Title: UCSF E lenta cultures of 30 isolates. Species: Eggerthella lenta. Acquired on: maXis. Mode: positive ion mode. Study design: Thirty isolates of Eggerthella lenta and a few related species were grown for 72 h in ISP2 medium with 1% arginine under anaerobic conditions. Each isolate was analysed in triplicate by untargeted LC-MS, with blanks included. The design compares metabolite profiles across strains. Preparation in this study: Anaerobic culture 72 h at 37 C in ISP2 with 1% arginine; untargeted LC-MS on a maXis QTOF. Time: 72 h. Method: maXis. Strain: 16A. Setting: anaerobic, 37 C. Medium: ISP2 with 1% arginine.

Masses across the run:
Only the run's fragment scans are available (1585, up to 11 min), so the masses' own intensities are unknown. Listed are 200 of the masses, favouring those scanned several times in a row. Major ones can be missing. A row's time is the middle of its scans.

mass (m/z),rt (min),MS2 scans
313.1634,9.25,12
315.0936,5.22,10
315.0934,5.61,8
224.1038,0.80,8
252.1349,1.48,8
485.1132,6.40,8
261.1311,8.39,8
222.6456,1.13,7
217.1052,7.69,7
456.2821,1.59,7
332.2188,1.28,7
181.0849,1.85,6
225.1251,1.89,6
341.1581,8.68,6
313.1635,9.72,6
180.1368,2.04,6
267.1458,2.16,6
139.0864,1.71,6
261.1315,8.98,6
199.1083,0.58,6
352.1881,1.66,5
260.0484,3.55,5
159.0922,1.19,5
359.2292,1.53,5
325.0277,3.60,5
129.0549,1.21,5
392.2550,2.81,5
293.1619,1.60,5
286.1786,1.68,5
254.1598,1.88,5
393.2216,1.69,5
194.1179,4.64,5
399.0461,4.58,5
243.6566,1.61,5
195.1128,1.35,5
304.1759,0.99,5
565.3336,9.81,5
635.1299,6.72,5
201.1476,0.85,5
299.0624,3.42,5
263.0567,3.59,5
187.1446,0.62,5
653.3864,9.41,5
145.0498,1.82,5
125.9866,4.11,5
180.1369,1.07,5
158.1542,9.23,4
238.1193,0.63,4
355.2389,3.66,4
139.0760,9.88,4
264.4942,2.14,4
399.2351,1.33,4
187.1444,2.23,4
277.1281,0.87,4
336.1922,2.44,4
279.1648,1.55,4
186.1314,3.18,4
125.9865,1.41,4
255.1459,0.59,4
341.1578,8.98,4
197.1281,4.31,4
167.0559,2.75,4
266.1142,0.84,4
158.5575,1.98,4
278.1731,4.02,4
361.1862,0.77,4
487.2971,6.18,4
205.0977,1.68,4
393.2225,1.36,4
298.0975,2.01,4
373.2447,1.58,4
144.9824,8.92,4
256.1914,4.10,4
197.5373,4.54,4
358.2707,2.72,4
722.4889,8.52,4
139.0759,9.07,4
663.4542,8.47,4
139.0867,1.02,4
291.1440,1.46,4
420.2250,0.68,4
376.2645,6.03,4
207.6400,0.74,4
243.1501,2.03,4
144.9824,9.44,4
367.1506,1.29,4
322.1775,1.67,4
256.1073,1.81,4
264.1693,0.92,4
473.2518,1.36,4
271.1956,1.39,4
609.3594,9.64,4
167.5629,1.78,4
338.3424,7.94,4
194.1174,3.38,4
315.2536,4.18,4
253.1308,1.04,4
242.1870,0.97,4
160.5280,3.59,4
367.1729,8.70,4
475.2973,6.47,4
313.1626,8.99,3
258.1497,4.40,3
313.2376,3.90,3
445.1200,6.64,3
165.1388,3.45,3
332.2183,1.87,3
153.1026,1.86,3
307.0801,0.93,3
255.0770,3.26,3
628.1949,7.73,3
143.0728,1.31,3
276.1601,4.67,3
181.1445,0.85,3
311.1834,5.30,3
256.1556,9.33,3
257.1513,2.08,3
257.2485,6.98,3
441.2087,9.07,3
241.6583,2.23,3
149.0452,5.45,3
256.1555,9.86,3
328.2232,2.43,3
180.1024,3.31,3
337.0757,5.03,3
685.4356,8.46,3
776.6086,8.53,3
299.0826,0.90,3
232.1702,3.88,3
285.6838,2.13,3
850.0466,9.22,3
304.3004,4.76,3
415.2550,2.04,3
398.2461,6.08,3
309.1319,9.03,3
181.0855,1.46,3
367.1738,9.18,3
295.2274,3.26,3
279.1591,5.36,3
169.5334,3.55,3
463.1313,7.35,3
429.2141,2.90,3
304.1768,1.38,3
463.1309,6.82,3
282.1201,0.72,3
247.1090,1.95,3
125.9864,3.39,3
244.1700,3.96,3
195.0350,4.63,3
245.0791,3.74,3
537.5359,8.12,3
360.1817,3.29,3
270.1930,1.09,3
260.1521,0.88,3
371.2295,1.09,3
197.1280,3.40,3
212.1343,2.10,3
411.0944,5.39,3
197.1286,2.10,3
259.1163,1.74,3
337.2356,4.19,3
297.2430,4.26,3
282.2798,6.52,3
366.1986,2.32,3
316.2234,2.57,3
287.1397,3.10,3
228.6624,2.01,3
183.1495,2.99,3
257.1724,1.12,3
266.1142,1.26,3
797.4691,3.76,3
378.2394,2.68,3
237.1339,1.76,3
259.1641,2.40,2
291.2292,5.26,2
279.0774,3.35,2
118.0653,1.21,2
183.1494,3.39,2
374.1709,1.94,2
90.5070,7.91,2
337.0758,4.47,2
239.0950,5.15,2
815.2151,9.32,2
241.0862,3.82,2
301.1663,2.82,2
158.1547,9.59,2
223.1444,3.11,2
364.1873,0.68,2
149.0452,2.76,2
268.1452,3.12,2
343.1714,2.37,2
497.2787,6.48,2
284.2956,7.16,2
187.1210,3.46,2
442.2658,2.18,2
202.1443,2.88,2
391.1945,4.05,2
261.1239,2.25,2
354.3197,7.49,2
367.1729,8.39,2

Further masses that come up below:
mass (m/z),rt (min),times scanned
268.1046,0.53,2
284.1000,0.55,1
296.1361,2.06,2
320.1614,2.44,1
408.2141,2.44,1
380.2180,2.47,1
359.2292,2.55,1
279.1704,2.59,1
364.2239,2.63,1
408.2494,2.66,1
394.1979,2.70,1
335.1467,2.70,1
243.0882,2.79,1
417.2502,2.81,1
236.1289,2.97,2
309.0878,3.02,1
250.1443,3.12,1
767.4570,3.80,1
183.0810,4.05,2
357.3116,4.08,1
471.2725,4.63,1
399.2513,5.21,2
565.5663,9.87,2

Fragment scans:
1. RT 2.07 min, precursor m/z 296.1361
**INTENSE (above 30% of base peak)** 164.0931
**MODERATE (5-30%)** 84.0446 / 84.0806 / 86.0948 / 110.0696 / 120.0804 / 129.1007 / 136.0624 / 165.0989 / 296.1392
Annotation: Tentatively N6,N6-Dimethyladenosine, CN(C)c1ncnc2c1ncn2C1OC(CO)C(O)C1O (C12H17N5O4, [M+H]+). Likely class: Purine nucleosides.
Possible structures for C12H17N5O4 [M+H]+ (probability): N6,N6-Dimethyladenosine, CN(C)c1ncnc2c1ncn2C1OC(CO)C(O)C1O (62%) | other (38%)
Fragment ions: 296.1392 precursor | 164.0931 C7H10N5+ | 136.0624 C5H6N5+ | 120.0804 C8H10N+ | 84.0806 C5H10N+ | 84.0446 C4H6NO+

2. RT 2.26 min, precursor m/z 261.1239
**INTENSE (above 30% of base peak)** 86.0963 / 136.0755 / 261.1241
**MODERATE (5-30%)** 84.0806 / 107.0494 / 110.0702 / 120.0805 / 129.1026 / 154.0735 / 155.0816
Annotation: [M+H]+ of C14H16N2O3; a weak lead is cyclo(tyrosyl-prolyl), O=C1NC(Cc2ccc(O)cc2)C(=O)N2CCCC12 or something close to it. Likely class: Carboxylic acids and derivatives.
Fragment ions: 261.1241 precursor | 155.0816 C7H11N2O2+ | 154.0735 C7H10N2O2+• | 136.0755 C8H10NO+ | 129.1026 C6H13N2O+ | 120.0805 C8H10N+ | 107.0494 C7H7O+ | 86.0963 C5H12N+ | 84.0806 C5H10N+

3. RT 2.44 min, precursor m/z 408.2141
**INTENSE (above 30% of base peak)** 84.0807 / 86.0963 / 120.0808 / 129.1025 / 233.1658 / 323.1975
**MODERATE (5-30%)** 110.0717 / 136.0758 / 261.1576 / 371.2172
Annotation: [M+H]+ of C20H29N3O6; a weak lead is Leu-Phe-Glu, CC(C)CC(N)C(=O)NC(Cc1ccccc1)C(=O)NC(CCC(=O)O)C(=O)O or something close to it. Likely class: Polypeptides.
Fragment ions: 323.1975 C17H27N2O4+ (loss of C3H3NO2) | 233.1658 C14H21N2O+ | 136.0758 C8H10NO+ | 129.1025 C6H13N2O+ | 120.0808 C8H10N+ | 110.0717 C5H8N3+ | 86.0963 C5H12N+ | 84.0807 C5H10N+

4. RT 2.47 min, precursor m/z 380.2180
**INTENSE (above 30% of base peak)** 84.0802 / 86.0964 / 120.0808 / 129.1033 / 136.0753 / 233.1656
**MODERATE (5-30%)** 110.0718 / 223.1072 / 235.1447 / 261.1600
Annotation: [M+H]+ of C19H29N3O5; a weak lead is Leu-Phe-Thr, CC(C)CC(N)C(=O)NC(Cc1ccccc1)C(=O)NC(C(=O)O)C(C)O or something close to it.
Possible structures for C19H29N3O5 [M+H]+ (probability): Leu-Phe-Thr, CC(C)CC(N)C(=O)NC(Cc1ccccc1)C(=O)NC(C(=O)O)C(C)O (10%) | other (90%)
Fragment ions: 261.1600 C15H21N2O2+ | 235.1447 C13H19N2O2+ | 233.1656 C14H21N2O+ | 223.1072 C11H15N2O3+ | 136.0753 C8H10NO+ | 129.1033 C6H13N2O+ | 120.0808 C8H10N+ | 110.0718 C5H8N3+ | 86.0964 C5H12N+ | 84.0802 C5H10N+

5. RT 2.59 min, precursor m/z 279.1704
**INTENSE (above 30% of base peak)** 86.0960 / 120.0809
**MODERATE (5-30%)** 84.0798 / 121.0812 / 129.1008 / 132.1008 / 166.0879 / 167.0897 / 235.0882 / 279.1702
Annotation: [M+H]+ of C15H22N2O3; a weak lead is H-Leu-Phe-OH, CC(C)CC(N)C(=O)NC(Cc1ccccc1)C(=O)O or something close to it. Likely class: Carboxylic acids and derivatives. A better scan would help confirm this.
Possible structures for C15H22N2O3 [M+H]+ (probability): H-Leu-Phe-OH, CC(C)CC(N)C(=O)NC(Cc1ccccc1)C(=O)O (47%) | H-Ile-Phe, CCC(C)C(N)C(=O)NC(Cc1ccccc1)C(=O)O (6%) | other (47%)
Fragment ions: 279.1702 precursor | 120.0809 C8H10N+ | 86.0960 C5H12N+

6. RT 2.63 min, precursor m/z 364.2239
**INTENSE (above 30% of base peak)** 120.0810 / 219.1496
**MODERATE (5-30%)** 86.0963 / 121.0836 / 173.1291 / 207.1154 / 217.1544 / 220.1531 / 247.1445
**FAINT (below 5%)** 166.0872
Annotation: [M+H]+ of C19H29N3O4; a weak lead is Val-Phe-Val, CC(C)C(N)C(=O)NC(Cc1ccccc1)C(=O)NC(C(=O)O)C(C)C or something close to it. Likely class: Polypeptides.
Fragment ions: 247.1445 C14H19N2O2+ | 219.1496 C13H19N2O+ | 217.1544 C10H21N2O3+ | 173.1291 C8H17N2O2+ | 166.0872 C9H12NO2+ | 120.0810 C8H10N+ | 86.0963 C5H12N+

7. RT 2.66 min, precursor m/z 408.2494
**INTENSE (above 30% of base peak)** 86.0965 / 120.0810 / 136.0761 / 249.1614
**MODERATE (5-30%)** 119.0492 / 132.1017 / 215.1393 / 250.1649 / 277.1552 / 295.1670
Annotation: [M+H]+ of C21H33N3O5; a weak lead is Tyr-Leu-Ile, CCC(C)C(NC(=O)C(CC(C)C)NC(=O)C(N)Cc1ccc(O)cc1)C(=O)O or something close to it.
Fragment ions: 295.1670 C15H23N2O4+ | 277.1552 C15H21N2O3+ | 249.1614 C14H21N2O2+ | 215.1393 C10H19N2O3+ | 136.0761 C8H10NO+ | 132.1017 C6H14NO2+ | 120.0810 C8H10N+ | 119.0492 C8H7O+ | 86.0965 C5H12N+

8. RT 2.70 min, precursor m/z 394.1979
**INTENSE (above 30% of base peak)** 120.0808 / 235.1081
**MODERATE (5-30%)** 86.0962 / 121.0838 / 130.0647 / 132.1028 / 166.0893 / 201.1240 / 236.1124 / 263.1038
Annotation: [M+H]+ of C19H27N3O6; a weak lead is Leu-Phe-Asp, CC(C)CC(N)C(=O)NC(Cc1ccccc1)C(=O)NC(CC(=O)O)C(=O)O or something close to it.
Fragment ions: 263.1038 C13H15N2O4+ | 235.1081 C12H15N2O3+ | 201.1240 C9H17N2O3+ | 132.1028 C6H14NO2+ | 130.0647 C9H8N+ | 120.0808 C8H10N+ | 86.0962 C5H12N+

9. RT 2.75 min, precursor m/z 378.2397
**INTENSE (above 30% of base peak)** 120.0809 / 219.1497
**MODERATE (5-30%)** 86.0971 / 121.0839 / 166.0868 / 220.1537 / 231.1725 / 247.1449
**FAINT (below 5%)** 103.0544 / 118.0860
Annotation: [M+H]+ of C20H31N3O4; a weak lead is Phe-Leu-Val, CC(C)CC(NC(=O)C(N)Cc1ccccc1)C(=O)NC(C(=O)O)C(C)C or something close to it.
Fragment ions: 247.1449 C14H19N2O2+ | 219.1497 C13H19N2O+ | 166.0868 C9H12NO2+ | 120.0809 C8H10N+ | 118.0860 C5H12NO2+ | 103.0544 C8H7+ | 86.0971 C5H12N+

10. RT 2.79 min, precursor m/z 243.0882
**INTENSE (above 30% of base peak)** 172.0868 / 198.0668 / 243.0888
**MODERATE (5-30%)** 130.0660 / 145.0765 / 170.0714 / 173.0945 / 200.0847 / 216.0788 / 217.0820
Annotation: [M+H]+ of C12H10N4O2, probably lumichrome, Cc1cc2nc3[nH]c(=O)[nH]c(=O)c3nc2cc1C. Likely class: Pteridines and derivatives.
Possible structures for C12H10N4O2 [M+H]+ (probability): lumichrome, Cc1cc2nc3[nH]c(=O)[nH]c(=O)c3nc2cc1C (89%) | other (11%)
Fragment ions: 243.0888 precursor | 198.0668 C11H8N3O+ (loss of CH3NO) | 173.0945 C10H11N3+• | 172.0868 C10H10N3+ (loss of C2HNO2) | 170.0714 C10H8N3+ (loss of C2H3NO2) | 145.0765 C9H9N2+ (loss of C3H2N2O2) | 130.0660 C9H8N+

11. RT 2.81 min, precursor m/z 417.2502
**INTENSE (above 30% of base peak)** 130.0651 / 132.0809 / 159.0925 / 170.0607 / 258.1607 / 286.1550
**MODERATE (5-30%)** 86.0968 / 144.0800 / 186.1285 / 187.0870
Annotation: [M+H]+ of C22H32N4O4; a weak lead is CCC(C)C(NC(=O)C(NC(=O)C(N)Cc1c[nH]c2ccccc12)C(C)C)C(=O)O or something close to it.
Possible structures for C22H32N4O4 [M+H]+ (probability): CCC(C)C(NC(=O)C(NC(=O)C(N)Cc1c[nH]c2ccccc12)C(C)C)C(=O)O (37%) | CC(C)CC(NC(=O)C(NC(=O)C(N)Cc1c[nH]c2ccccc12)C(C)C)C(=O)O (17%) | other (46%)
Fragment ions: 286.1550 C16H20N3O2+ | 258.1607 C15H20N3O+ | 187.0870 C11H11N2O+ | 186.1285 C13H16N+ | 170.0607 C11H8NO+ | 159.0925 C10H11N2+ | 144.0800 C10H10N+ | 132.0809 C9H10N+ | 130.0651 C9H8N+ | 86.0968 C5H12N+

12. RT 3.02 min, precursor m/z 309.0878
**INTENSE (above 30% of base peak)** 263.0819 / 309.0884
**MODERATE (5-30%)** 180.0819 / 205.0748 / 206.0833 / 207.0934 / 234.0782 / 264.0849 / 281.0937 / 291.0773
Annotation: Tentatively Flazin, O=C(O)c1cc2c([nH]c3ccccc32)c(-c2ccc(CO)o2)n1 (C17H12N2O4, [M+H]+).
Possible structures for C17H12N2O4 [M+H]+ (probability): Flazin, O=C(O)c1cc2c([nH]c3ccccc32)c(-c2ccc(CO)o2)n1 (50%) | O=C1c2ncccc2-c2[nH]c(=O)c3cc(CO)c(CO)cc3c21 (3%) | other (47%)
Fragment ions: 309.0884 precursor | 291.0773 C17H11N2O3+ (loss of H2O) | 281.0937 C16H13N2O3+ (loss of CO) | 263.0819 C16H11N2O2+ (loss of CH2O2) | 234.0782 C15H10N2O+• | 207.0934 C14H11N2+ | 206.0833 C14H10N2+• | 180.0819 C13H10N+

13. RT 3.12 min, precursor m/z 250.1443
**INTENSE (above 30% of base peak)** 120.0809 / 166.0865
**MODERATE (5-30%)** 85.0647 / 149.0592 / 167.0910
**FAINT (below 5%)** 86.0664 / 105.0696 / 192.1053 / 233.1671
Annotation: C14H19NO3, [M+H]+: 2-pentanamido-3-phenylpropanoic acid or an isomer (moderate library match). CCCCC(=O)NC(Cc1ccccc1)C(=O)O.
Fragment ions: 166.0865 C9H12NO2+ (loss of C5H8O) | 149.0592 C9H9O2+ | 120.0809 C8H10N+ | 85.0647 C5H9O+

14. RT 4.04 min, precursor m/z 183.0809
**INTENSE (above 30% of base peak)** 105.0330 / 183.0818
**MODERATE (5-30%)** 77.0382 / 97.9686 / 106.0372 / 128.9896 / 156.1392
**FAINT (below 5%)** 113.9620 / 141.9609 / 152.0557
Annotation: [M+H]+ of C13H10O, probably Benzophenone, O=C(c1ccccc1)c1ccccc1. A better scan would help confirm this.
Possible structures for C13H10O [M+H]+ (probability): Benzophenone, O=C(c1ccccc1)c1ccccc1 (87%) | other (13%)
Fragment ions: 183.0818 precursor | 105.0330 C7H5O+ benzoyl | 77.0382 C6H5+ phenyl

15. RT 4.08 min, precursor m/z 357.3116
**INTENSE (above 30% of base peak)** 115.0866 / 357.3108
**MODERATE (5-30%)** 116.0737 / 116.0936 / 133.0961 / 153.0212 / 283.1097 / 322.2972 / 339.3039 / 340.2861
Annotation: [M+H]+ of C20H40N2O3; probably 2,5-diaminopentanoic acid pentadecanoic acid, CCCCCCCCCCCCCCC(=O)NC(CCCN)C(=O)O or a near isomer. Likely class: Carboxylic acids and derivatives.
Possible structures for C20H40N2O3 [M+H]+ (probability): 2,5-diaminopentanoic acid pentadecanoic acid, CCCCCCCCCCCCCCC(=O)NC(CCCN)C(=O)O (11%) | other (89%)
Fragment ions: 357.3108 precursor | 340.2861 C20H38NO3+ (loss of NH3) | 115.0866 C5H11N2O+

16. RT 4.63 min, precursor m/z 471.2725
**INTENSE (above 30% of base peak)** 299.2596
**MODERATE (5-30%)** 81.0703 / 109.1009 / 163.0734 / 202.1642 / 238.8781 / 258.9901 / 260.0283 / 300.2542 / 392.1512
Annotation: Probably LPG 15:0, C21H43O9P, as [M+H]+. A better scan would help confirm this.
Fragment ions: 299.2596 C18H35O3+ | 109.1009 C8H13+ | 81.0703 C6H9+

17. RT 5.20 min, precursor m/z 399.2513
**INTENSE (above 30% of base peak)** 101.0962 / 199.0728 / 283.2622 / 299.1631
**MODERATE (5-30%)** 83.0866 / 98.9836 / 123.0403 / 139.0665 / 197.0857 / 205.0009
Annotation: Tentatively Tri(butoxyethyl)phosphate, CCCCOCCOP(=O)(OCCOCCCC)OCCOCCCC (C18H39O7P, [M+H]+).

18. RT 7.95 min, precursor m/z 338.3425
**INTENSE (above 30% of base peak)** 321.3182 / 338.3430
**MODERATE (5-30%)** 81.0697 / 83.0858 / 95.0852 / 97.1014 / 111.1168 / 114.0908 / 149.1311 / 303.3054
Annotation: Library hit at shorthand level: FA 22:1 amide | C22H43NO | [M+H]+.
Fragment ions: 338.3430 precursor | 303.3054 C22H39+ (loss of H2O + NH3) | 114.0908 C6H12NO+ | 111.1168 C8H15+ | 97.1014 C7H13+ | 95.0852 C7H11+ | 83.0858 C6H11+ | 81.0697 C6H9+

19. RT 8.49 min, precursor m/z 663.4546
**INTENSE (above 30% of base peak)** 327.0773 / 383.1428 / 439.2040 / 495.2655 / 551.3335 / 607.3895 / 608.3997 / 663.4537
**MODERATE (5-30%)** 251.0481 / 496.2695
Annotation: C42H63O4P, [M+H]+: Tris(2,4-di-tert-butylphenyl)phosphate or an isomer (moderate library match). CC(C)(C)c1ccc(OP(=O)(Oc2ccc(C(C)(C)C)cc2C(C)(C)C)Oc2ccc(C(C)(C)C)cc2C(C)(C)C)c(C(C)(C)C)c1.
Fragment ions: 663.4537 precursor | 608.3997 C38H57O4P+• | 607.3895 C38H56O4P+ (loss of C4H8) | 495.2655 C30H40O4P+ | 439.2040 C26H32O4P+ | 383.1428 C22H24O4P+ | 327.0773 C18H16O4P+

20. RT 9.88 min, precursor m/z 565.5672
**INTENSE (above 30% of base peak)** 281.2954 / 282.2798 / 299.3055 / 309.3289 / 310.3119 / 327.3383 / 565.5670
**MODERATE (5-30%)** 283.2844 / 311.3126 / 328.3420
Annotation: [M+H]+ of C36H72N2O2; probably N-[2-(hexadecanoylamino)ethyl]octadecanamide, CCCCCCCCCCCCCCCCCC(=O)NCCNC(=O)CCCCCCCCCCCCCCC or a near isomer.
Fragment ions: 565.5670 precursor | 327.3383 C20H43N2O+ | 310.3119 C20H40NO+ | 309.3289 C20H41N2+ | 299.3055 C18H39N2O+ | 282.2798 C18H36NO+ | 281.2954 C18H37N2+

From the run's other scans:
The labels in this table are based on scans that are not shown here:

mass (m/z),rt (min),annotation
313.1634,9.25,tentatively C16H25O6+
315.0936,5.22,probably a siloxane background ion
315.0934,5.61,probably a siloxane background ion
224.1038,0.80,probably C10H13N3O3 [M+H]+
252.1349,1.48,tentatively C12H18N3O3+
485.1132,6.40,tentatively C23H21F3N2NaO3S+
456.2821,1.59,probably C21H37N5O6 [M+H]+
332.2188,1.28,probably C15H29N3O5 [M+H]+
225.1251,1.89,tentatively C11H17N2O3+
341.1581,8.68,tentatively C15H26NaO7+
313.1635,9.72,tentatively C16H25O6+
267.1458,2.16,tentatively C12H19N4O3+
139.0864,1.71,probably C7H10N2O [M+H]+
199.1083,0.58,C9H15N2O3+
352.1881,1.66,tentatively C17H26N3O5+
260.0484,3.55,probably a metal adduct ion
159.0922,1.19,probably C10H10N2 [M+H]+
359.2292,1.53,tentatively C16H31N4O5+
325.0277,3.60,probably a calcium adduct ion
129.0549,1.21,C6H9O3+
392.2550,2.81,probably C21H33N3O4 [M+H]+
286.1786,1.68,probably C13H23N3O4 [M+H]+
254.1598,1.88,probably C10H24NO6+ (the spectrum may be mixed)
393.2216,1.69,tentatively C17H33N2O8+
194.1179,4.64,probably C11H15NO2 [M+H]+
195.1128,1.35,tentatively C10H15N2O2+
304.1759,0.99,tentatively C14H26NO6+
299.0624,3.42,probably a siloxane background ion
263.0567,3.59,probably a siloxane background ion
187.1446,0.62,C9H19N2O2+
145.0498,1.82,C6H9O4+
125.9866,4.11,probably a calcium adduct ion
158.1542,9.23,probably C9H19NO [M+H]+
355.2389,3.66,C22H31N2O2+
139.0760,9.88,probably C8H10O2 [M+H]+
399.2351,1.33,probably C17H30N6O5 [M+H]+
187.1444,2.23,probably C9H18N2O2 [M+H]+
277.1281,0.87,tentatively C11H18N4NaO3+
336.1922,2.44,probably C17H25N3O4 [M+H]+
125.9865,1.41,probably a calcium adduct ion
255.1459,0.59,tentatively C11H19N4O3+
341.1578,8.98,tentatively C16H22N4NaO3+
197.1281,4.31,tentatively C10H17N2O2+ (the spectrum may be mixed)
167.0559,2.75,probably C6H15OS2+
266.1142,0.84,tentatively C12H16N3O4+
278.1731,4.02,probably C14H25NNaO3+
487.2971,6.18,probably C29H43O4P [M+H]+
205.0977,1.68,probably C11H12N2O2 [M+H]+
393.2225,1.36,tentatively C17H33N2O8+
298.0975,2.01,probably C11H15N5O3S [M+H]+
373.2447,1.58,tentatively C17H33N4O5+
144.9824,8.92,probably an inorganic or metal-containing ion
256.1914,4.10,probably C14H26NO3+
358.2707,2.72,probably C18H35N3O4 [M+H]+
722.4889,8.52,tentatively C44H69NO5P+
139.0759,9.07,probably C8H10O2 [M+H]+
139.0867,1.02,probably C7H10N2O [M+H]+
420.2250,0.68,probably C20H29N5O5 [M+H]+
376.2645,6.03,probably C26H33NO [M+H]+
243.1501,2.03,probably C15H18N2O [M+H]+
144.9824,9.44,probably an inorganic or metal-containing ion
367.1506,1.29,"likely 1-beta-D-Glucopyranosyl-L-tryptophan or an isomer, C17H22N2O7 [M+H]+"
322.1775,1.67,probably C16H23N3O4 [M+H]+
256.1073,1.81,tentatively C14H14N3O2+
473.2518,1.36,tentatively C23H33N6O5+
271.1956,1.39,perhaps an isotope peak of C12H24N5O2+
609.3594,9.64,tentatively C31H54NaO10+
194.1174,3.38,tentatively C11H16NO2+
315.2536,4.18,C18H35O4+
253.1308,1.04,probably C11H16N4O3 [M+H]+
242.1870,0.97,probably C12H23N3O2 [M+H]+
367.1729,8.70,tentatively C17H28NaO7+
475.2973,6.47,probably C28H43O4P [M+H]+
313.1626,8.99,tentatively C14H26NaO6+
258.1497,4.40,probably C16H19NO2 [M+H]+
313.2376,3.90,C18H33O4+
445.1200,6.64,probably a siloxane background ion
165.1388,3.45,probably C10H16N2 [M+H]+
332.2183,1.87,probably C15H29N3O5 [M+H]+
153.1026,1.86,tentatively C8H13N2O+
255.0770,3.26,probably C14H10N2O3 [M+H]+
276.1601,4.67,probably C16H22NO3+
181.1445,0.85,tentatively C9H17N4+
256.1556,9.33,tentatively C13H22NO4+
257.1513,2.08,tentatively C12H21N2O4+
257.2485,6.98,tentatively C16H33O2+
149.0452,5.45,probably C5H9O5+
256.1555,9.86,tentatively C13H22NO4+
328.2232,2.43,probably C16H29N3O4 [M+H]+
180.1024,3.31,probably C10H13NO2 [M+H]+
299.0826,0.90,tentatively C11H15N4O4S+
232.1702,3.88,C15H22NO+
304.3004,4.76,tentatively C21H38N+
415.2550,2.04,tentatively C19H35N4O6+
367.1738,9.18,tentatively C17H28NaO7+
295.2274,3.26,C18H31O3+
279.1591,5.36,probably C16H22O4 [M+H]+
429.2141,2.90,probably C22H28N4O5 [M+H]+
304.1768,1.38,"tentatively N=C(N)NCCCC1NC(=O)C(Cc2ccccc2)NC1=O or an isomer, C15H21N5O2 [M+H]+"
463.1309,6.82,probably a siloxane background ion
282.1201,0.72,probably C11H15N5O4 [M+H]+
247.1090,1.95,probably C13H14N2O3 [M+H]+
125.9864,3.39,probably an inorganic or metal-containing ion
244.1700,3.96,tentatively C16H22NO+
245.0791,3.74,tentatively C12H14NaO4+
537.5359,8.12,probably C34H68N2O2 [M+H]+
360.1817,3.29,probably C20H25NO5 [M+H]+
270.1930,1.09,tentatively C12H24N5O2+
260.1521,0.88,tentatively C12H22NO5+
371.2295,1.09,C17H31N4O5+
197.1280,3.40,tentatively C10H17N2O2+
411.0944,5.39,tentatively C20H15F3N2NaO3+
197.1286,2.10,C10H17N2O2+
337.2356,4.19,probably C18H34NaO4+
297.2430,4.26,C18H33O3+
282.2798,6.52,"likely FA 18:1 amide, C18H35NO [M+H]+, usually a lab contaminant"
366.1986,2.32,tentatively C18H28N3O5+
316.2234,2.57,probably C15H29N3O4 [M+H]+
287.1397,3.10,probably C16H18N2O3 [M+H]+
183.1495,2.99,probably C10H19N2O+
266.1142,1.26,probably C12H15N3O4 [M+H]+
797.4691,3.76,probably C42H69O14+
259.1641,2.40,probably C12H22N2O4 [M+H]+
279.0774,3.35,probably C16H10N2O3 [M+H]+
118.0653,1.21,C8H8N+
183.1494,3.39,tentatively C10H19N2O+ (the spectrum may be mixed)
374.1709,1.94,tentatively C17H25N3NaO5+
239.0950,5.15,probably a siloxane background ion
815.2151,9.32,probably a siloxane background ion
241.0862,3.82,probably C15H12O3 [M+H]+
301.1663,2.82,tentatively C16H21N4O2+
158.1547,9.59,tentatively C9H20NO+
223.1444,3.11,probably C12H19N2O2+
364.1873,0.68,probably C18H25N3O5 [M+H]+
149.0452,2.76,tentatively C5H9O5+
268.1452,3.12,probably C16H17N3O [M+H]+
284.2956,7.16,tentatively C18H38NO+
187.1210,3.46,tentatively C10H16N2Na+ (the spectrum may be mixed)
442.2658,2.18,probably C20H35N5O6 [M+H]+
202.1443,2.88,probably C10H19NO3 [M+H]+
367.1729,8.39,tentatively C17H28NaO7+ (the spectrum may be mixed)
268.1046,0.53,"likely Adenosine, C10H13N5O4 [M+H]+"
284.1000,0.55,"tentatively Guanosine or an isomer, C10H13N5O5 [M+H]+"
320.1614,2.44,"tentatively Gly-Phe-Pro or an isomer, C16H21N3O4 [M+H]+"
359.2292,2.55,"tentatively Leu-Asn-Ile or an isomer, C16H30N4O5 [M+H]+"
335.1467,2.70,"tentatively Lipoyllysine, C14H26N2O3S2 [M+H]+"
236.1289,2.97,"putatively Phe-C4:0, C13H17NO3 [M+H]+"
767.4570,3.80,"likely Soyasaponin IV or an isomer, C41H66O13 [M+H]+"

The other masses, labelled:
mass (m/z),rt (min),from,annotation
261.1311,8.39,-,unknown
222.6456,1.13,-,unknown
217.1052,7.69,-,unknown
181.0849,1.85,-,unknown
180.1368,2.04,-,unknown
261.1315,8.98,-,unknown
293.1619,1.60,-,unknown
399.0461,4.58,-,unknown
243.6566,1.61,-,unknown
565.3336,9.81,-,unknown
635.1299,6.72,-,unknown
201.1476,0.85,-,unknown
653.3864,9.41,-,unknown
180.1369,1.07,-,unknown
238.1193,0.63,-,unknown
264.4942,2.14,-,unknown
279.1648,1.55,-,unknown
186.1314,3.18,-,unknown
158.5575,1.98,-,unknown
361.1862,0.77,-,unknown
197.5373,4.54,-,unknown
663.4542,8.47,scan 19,"tentatively Tris(2,4-di-tert-butylphenyl)phosphate or an isomer, C42H63O4P [M+H]+, usually a lab contaminant"
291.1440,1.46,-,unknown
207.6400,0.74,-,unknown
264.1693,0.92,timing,probably [M+Na]+ of the molecule that gives 242.1870 (C12H23N3O2)
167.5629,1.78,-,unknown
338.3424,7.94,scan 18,"putatively FA 22:1 amide, C22H43NO [M+H]+, usually a lab contaminant"
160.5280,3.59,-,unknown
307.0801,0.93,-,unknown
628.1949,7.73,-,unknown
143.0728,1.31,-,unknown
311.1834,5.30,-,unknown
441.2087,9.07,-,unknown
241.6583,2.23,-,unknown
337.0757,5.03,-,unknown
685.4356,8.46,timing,"probably [M+Na]+ of the molecule that gives 663.4542 (tentatively Tris(2,4-di-tert-butylphenyl)phosphate or an isomer), usually a lab contaminant"
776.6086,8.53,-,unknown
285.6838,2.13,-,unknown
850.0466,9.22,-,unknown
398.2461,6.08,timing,probably [M+Na]+ of the molecule that gives 376.2645 (C26H33NO)
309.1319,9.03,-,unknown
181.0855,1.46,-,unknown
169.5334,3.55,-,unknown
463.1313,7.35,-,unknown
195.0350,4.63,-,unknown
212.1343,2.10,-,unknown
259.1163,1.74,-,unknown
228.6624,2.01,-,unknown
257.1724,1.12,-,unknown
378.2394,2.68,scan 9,"tentatively Phe-Leu-Val or an isomer, C20H31N3O4 [M+H]+"
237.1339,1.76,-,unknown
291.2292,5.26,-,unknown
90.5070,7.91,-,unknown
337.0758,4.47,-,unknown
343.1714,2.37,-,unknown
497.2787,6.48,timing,probably [M+Na]+ of the molecule that gives 475.2973 (C28H43O4P)
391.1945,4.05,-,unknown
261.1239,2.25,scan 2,"tentatively cyclo(tyrosyl-prolyl) or an isomer, C14H16N2O3 [M+H]+"
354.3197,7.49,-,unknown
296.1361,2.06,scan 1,"tentatively N6,N6-Dimethyladenosine, C12H17N5O4 [M+H]+"
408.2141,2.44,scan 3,"tentatively Leu-Phe-Glu or an isomer, C20H29N3O6 [M+H]+"
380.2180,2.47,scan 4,"tentatively Leu-Phe-Thr or an isomer, C19H29N3O5 [M+H]+"
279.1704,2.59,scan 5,"tentatively H-Leu-Phe-OH or an isomer, C15H22N2O3 [M+H]+"
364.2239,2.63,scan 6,"tentatively Val-Phe-Val or an isomer, C19H29N3O4 [M+H]+"
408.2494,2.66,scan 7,"tentatively Tyr-Leu-Ile or an isomer, C21H33N3O5 [M+H]+"
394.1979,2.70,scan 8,"tentatively Leu-Phe-Asp or an isomer, C19H27N3O6 [M+H]+"
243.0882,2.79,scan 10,"likely lumichrome, C12H10N4O2 [M+H]+"
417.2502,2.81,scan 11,"tentatively CCC(C)C(NC(=O)C(NC(=O)C(N)Cc1c[nH]c2ccccc12)C(C)C)C(=O)O or an isomer, C22H32N4O4 [M+H]+"
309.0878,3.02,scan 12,"tentatively Flazin, C17H12N2O4 [M+H]+"
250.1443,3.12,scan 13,"tentatively 2-pentanamido-3-phenylpropanoic acid or an isomer, C14H19NO3 [M+H]+"
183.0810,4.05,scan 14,"likely Benzophenone, C13H10O [M+H]+, usually a lab contaminant"
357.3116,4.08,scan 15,"likely 2,5-diaminopentanoic acid pentadecanoic acid or an isomer, C20H40N2O3 [M+H]+"
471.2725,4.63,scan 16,"likely LPG 15:0, C21H43O9P [M+H]+"
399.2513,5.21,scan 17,"tentatively Tri(butoxyethyl)phosphate, C18H39O7P [M+H]+, usually a lab contaminant"
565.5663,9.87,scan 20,"likely N-[2-(hexadecanoylamino)ethyl]octadecanamide or an isomer, C36H72N2O2 [M+H]+, usually a lab contaminant"

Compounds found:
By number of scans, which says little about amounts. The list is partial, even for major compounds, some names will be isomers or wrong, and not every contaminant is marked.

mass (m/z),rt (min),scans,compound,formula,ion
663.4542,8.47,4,"tentatively Tris(2,4-di-tert-butylphenyl)phosphate or an isomer, usually a lab contaminant",C42H63O4P,[M+H]+
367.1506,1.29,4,likely 1-beta-D-Glucopyranosyl-L-tryptophan or an isomer,C17H22N2O7,[M+H]+
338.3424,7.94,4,"putatively FA 22:1 amide, usually a lab contaminant",C22H43NO,[M+H]+
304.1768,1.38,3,tentatively N=C(N)NCCCC1NC(=O)C(Cc2ccccc2)NC1=O or an isomer,C15H21N5O2,[M+H]+
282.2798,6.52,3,"likely FA 18:1 amide, usually a lab contaminant",C18H35NO,[M+H]+
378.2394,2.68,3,tentatively Phe-Leu-Val or an isomer,C20H31N3O4,[M+H]+
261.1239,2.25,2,tentatively cyclo(tyrosyl-prolyl) or an isomer,C14H16N2O3,[M+H]+
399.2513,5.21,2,"tentatively Tri(butoxyethyl)phosphate, usually a lab contaminant",C18H39O7P,[M+H]+
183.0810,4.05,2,"likely Benzophenone, usually a lab contaminant",C13H10O,[M+H]+
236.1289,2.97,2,putatively Phe-C4:0,C13H17NO3,[M+H]+
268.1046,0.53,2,likely Adenosine,C10H13N5O4,[M+H]+
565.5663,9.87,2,"likely N-[2-(hexadecanoylamino)ethyl]octadecanamide or an isomer, usually a lab contaminant",C36H72N2O2,[M+H]+
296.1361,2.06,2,"tentatively N6,N6-Dimethyladenosine",C12H17N5O4,[M+H]+
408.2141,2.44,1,tentatively Leu-Phe-Glu or an isomer,C20H29N3O6,[M+H]+
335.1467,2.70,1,tentatively Lipoyllysine,C14H26N2O3S2,[M+H]+
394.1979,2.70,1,tentatively Leu-Phe-Asp or an isomer,C19H27N3O6,[M+H]+
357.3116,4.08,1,"likely 2,5-diaminopentanoic acid pentadecanoic acid or an isomer",C20H40N2O3,[M+H]+
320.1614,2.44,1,tentatively Gly-Phe-Pro or an isomer,C16H21N3O4,[M+H]+
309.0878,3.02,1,tentatively Flazin,C17H12N2O4,[M+H]+
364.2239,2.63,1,tentatively Val-Phe-Val or an isomer,C19H29N3O4,[M+H]+
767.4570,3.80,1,likely Soyasaponin IV or an isomer,C41H66O13,[M+H]+
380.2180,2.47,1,tentatively Leu-Phe-Thr or an isomer,C19H29N3O5,[M+H]+
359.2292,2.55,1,tentatively Leu-Asn-Ile or an isomer,C16H30N4O5,[M+H]+
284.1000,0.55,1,tentatively Guanosine or an isomer,C10H13N5O5,[M+H]+
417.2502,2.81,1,tentatively CCC(C)C(NC(=O)C(NC(=O)C(N)Cc1c[nH]c2ccccc12)C(C)C)C(=O)O or an isomer,C22H32N4O4,[M+H]+
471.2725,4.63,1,likely LPG 15:0,C21H43O9P,[M+H]+
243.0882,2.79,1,likely lumichrome,C12H10N4O2,[M+H]+
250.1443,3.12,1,tentatively 2-pentanamido-3-phenylpropanoic acid or an isomer,C14H19NO3,[M+H]+
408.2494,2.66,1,tentatively Tyr-Leu-Ile or an isomer,C21H33N3O5,[M+H]+
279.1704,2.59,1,tentatively H-Leu-Phe-OH or an isomer,C15H22N2O3,[M+H]+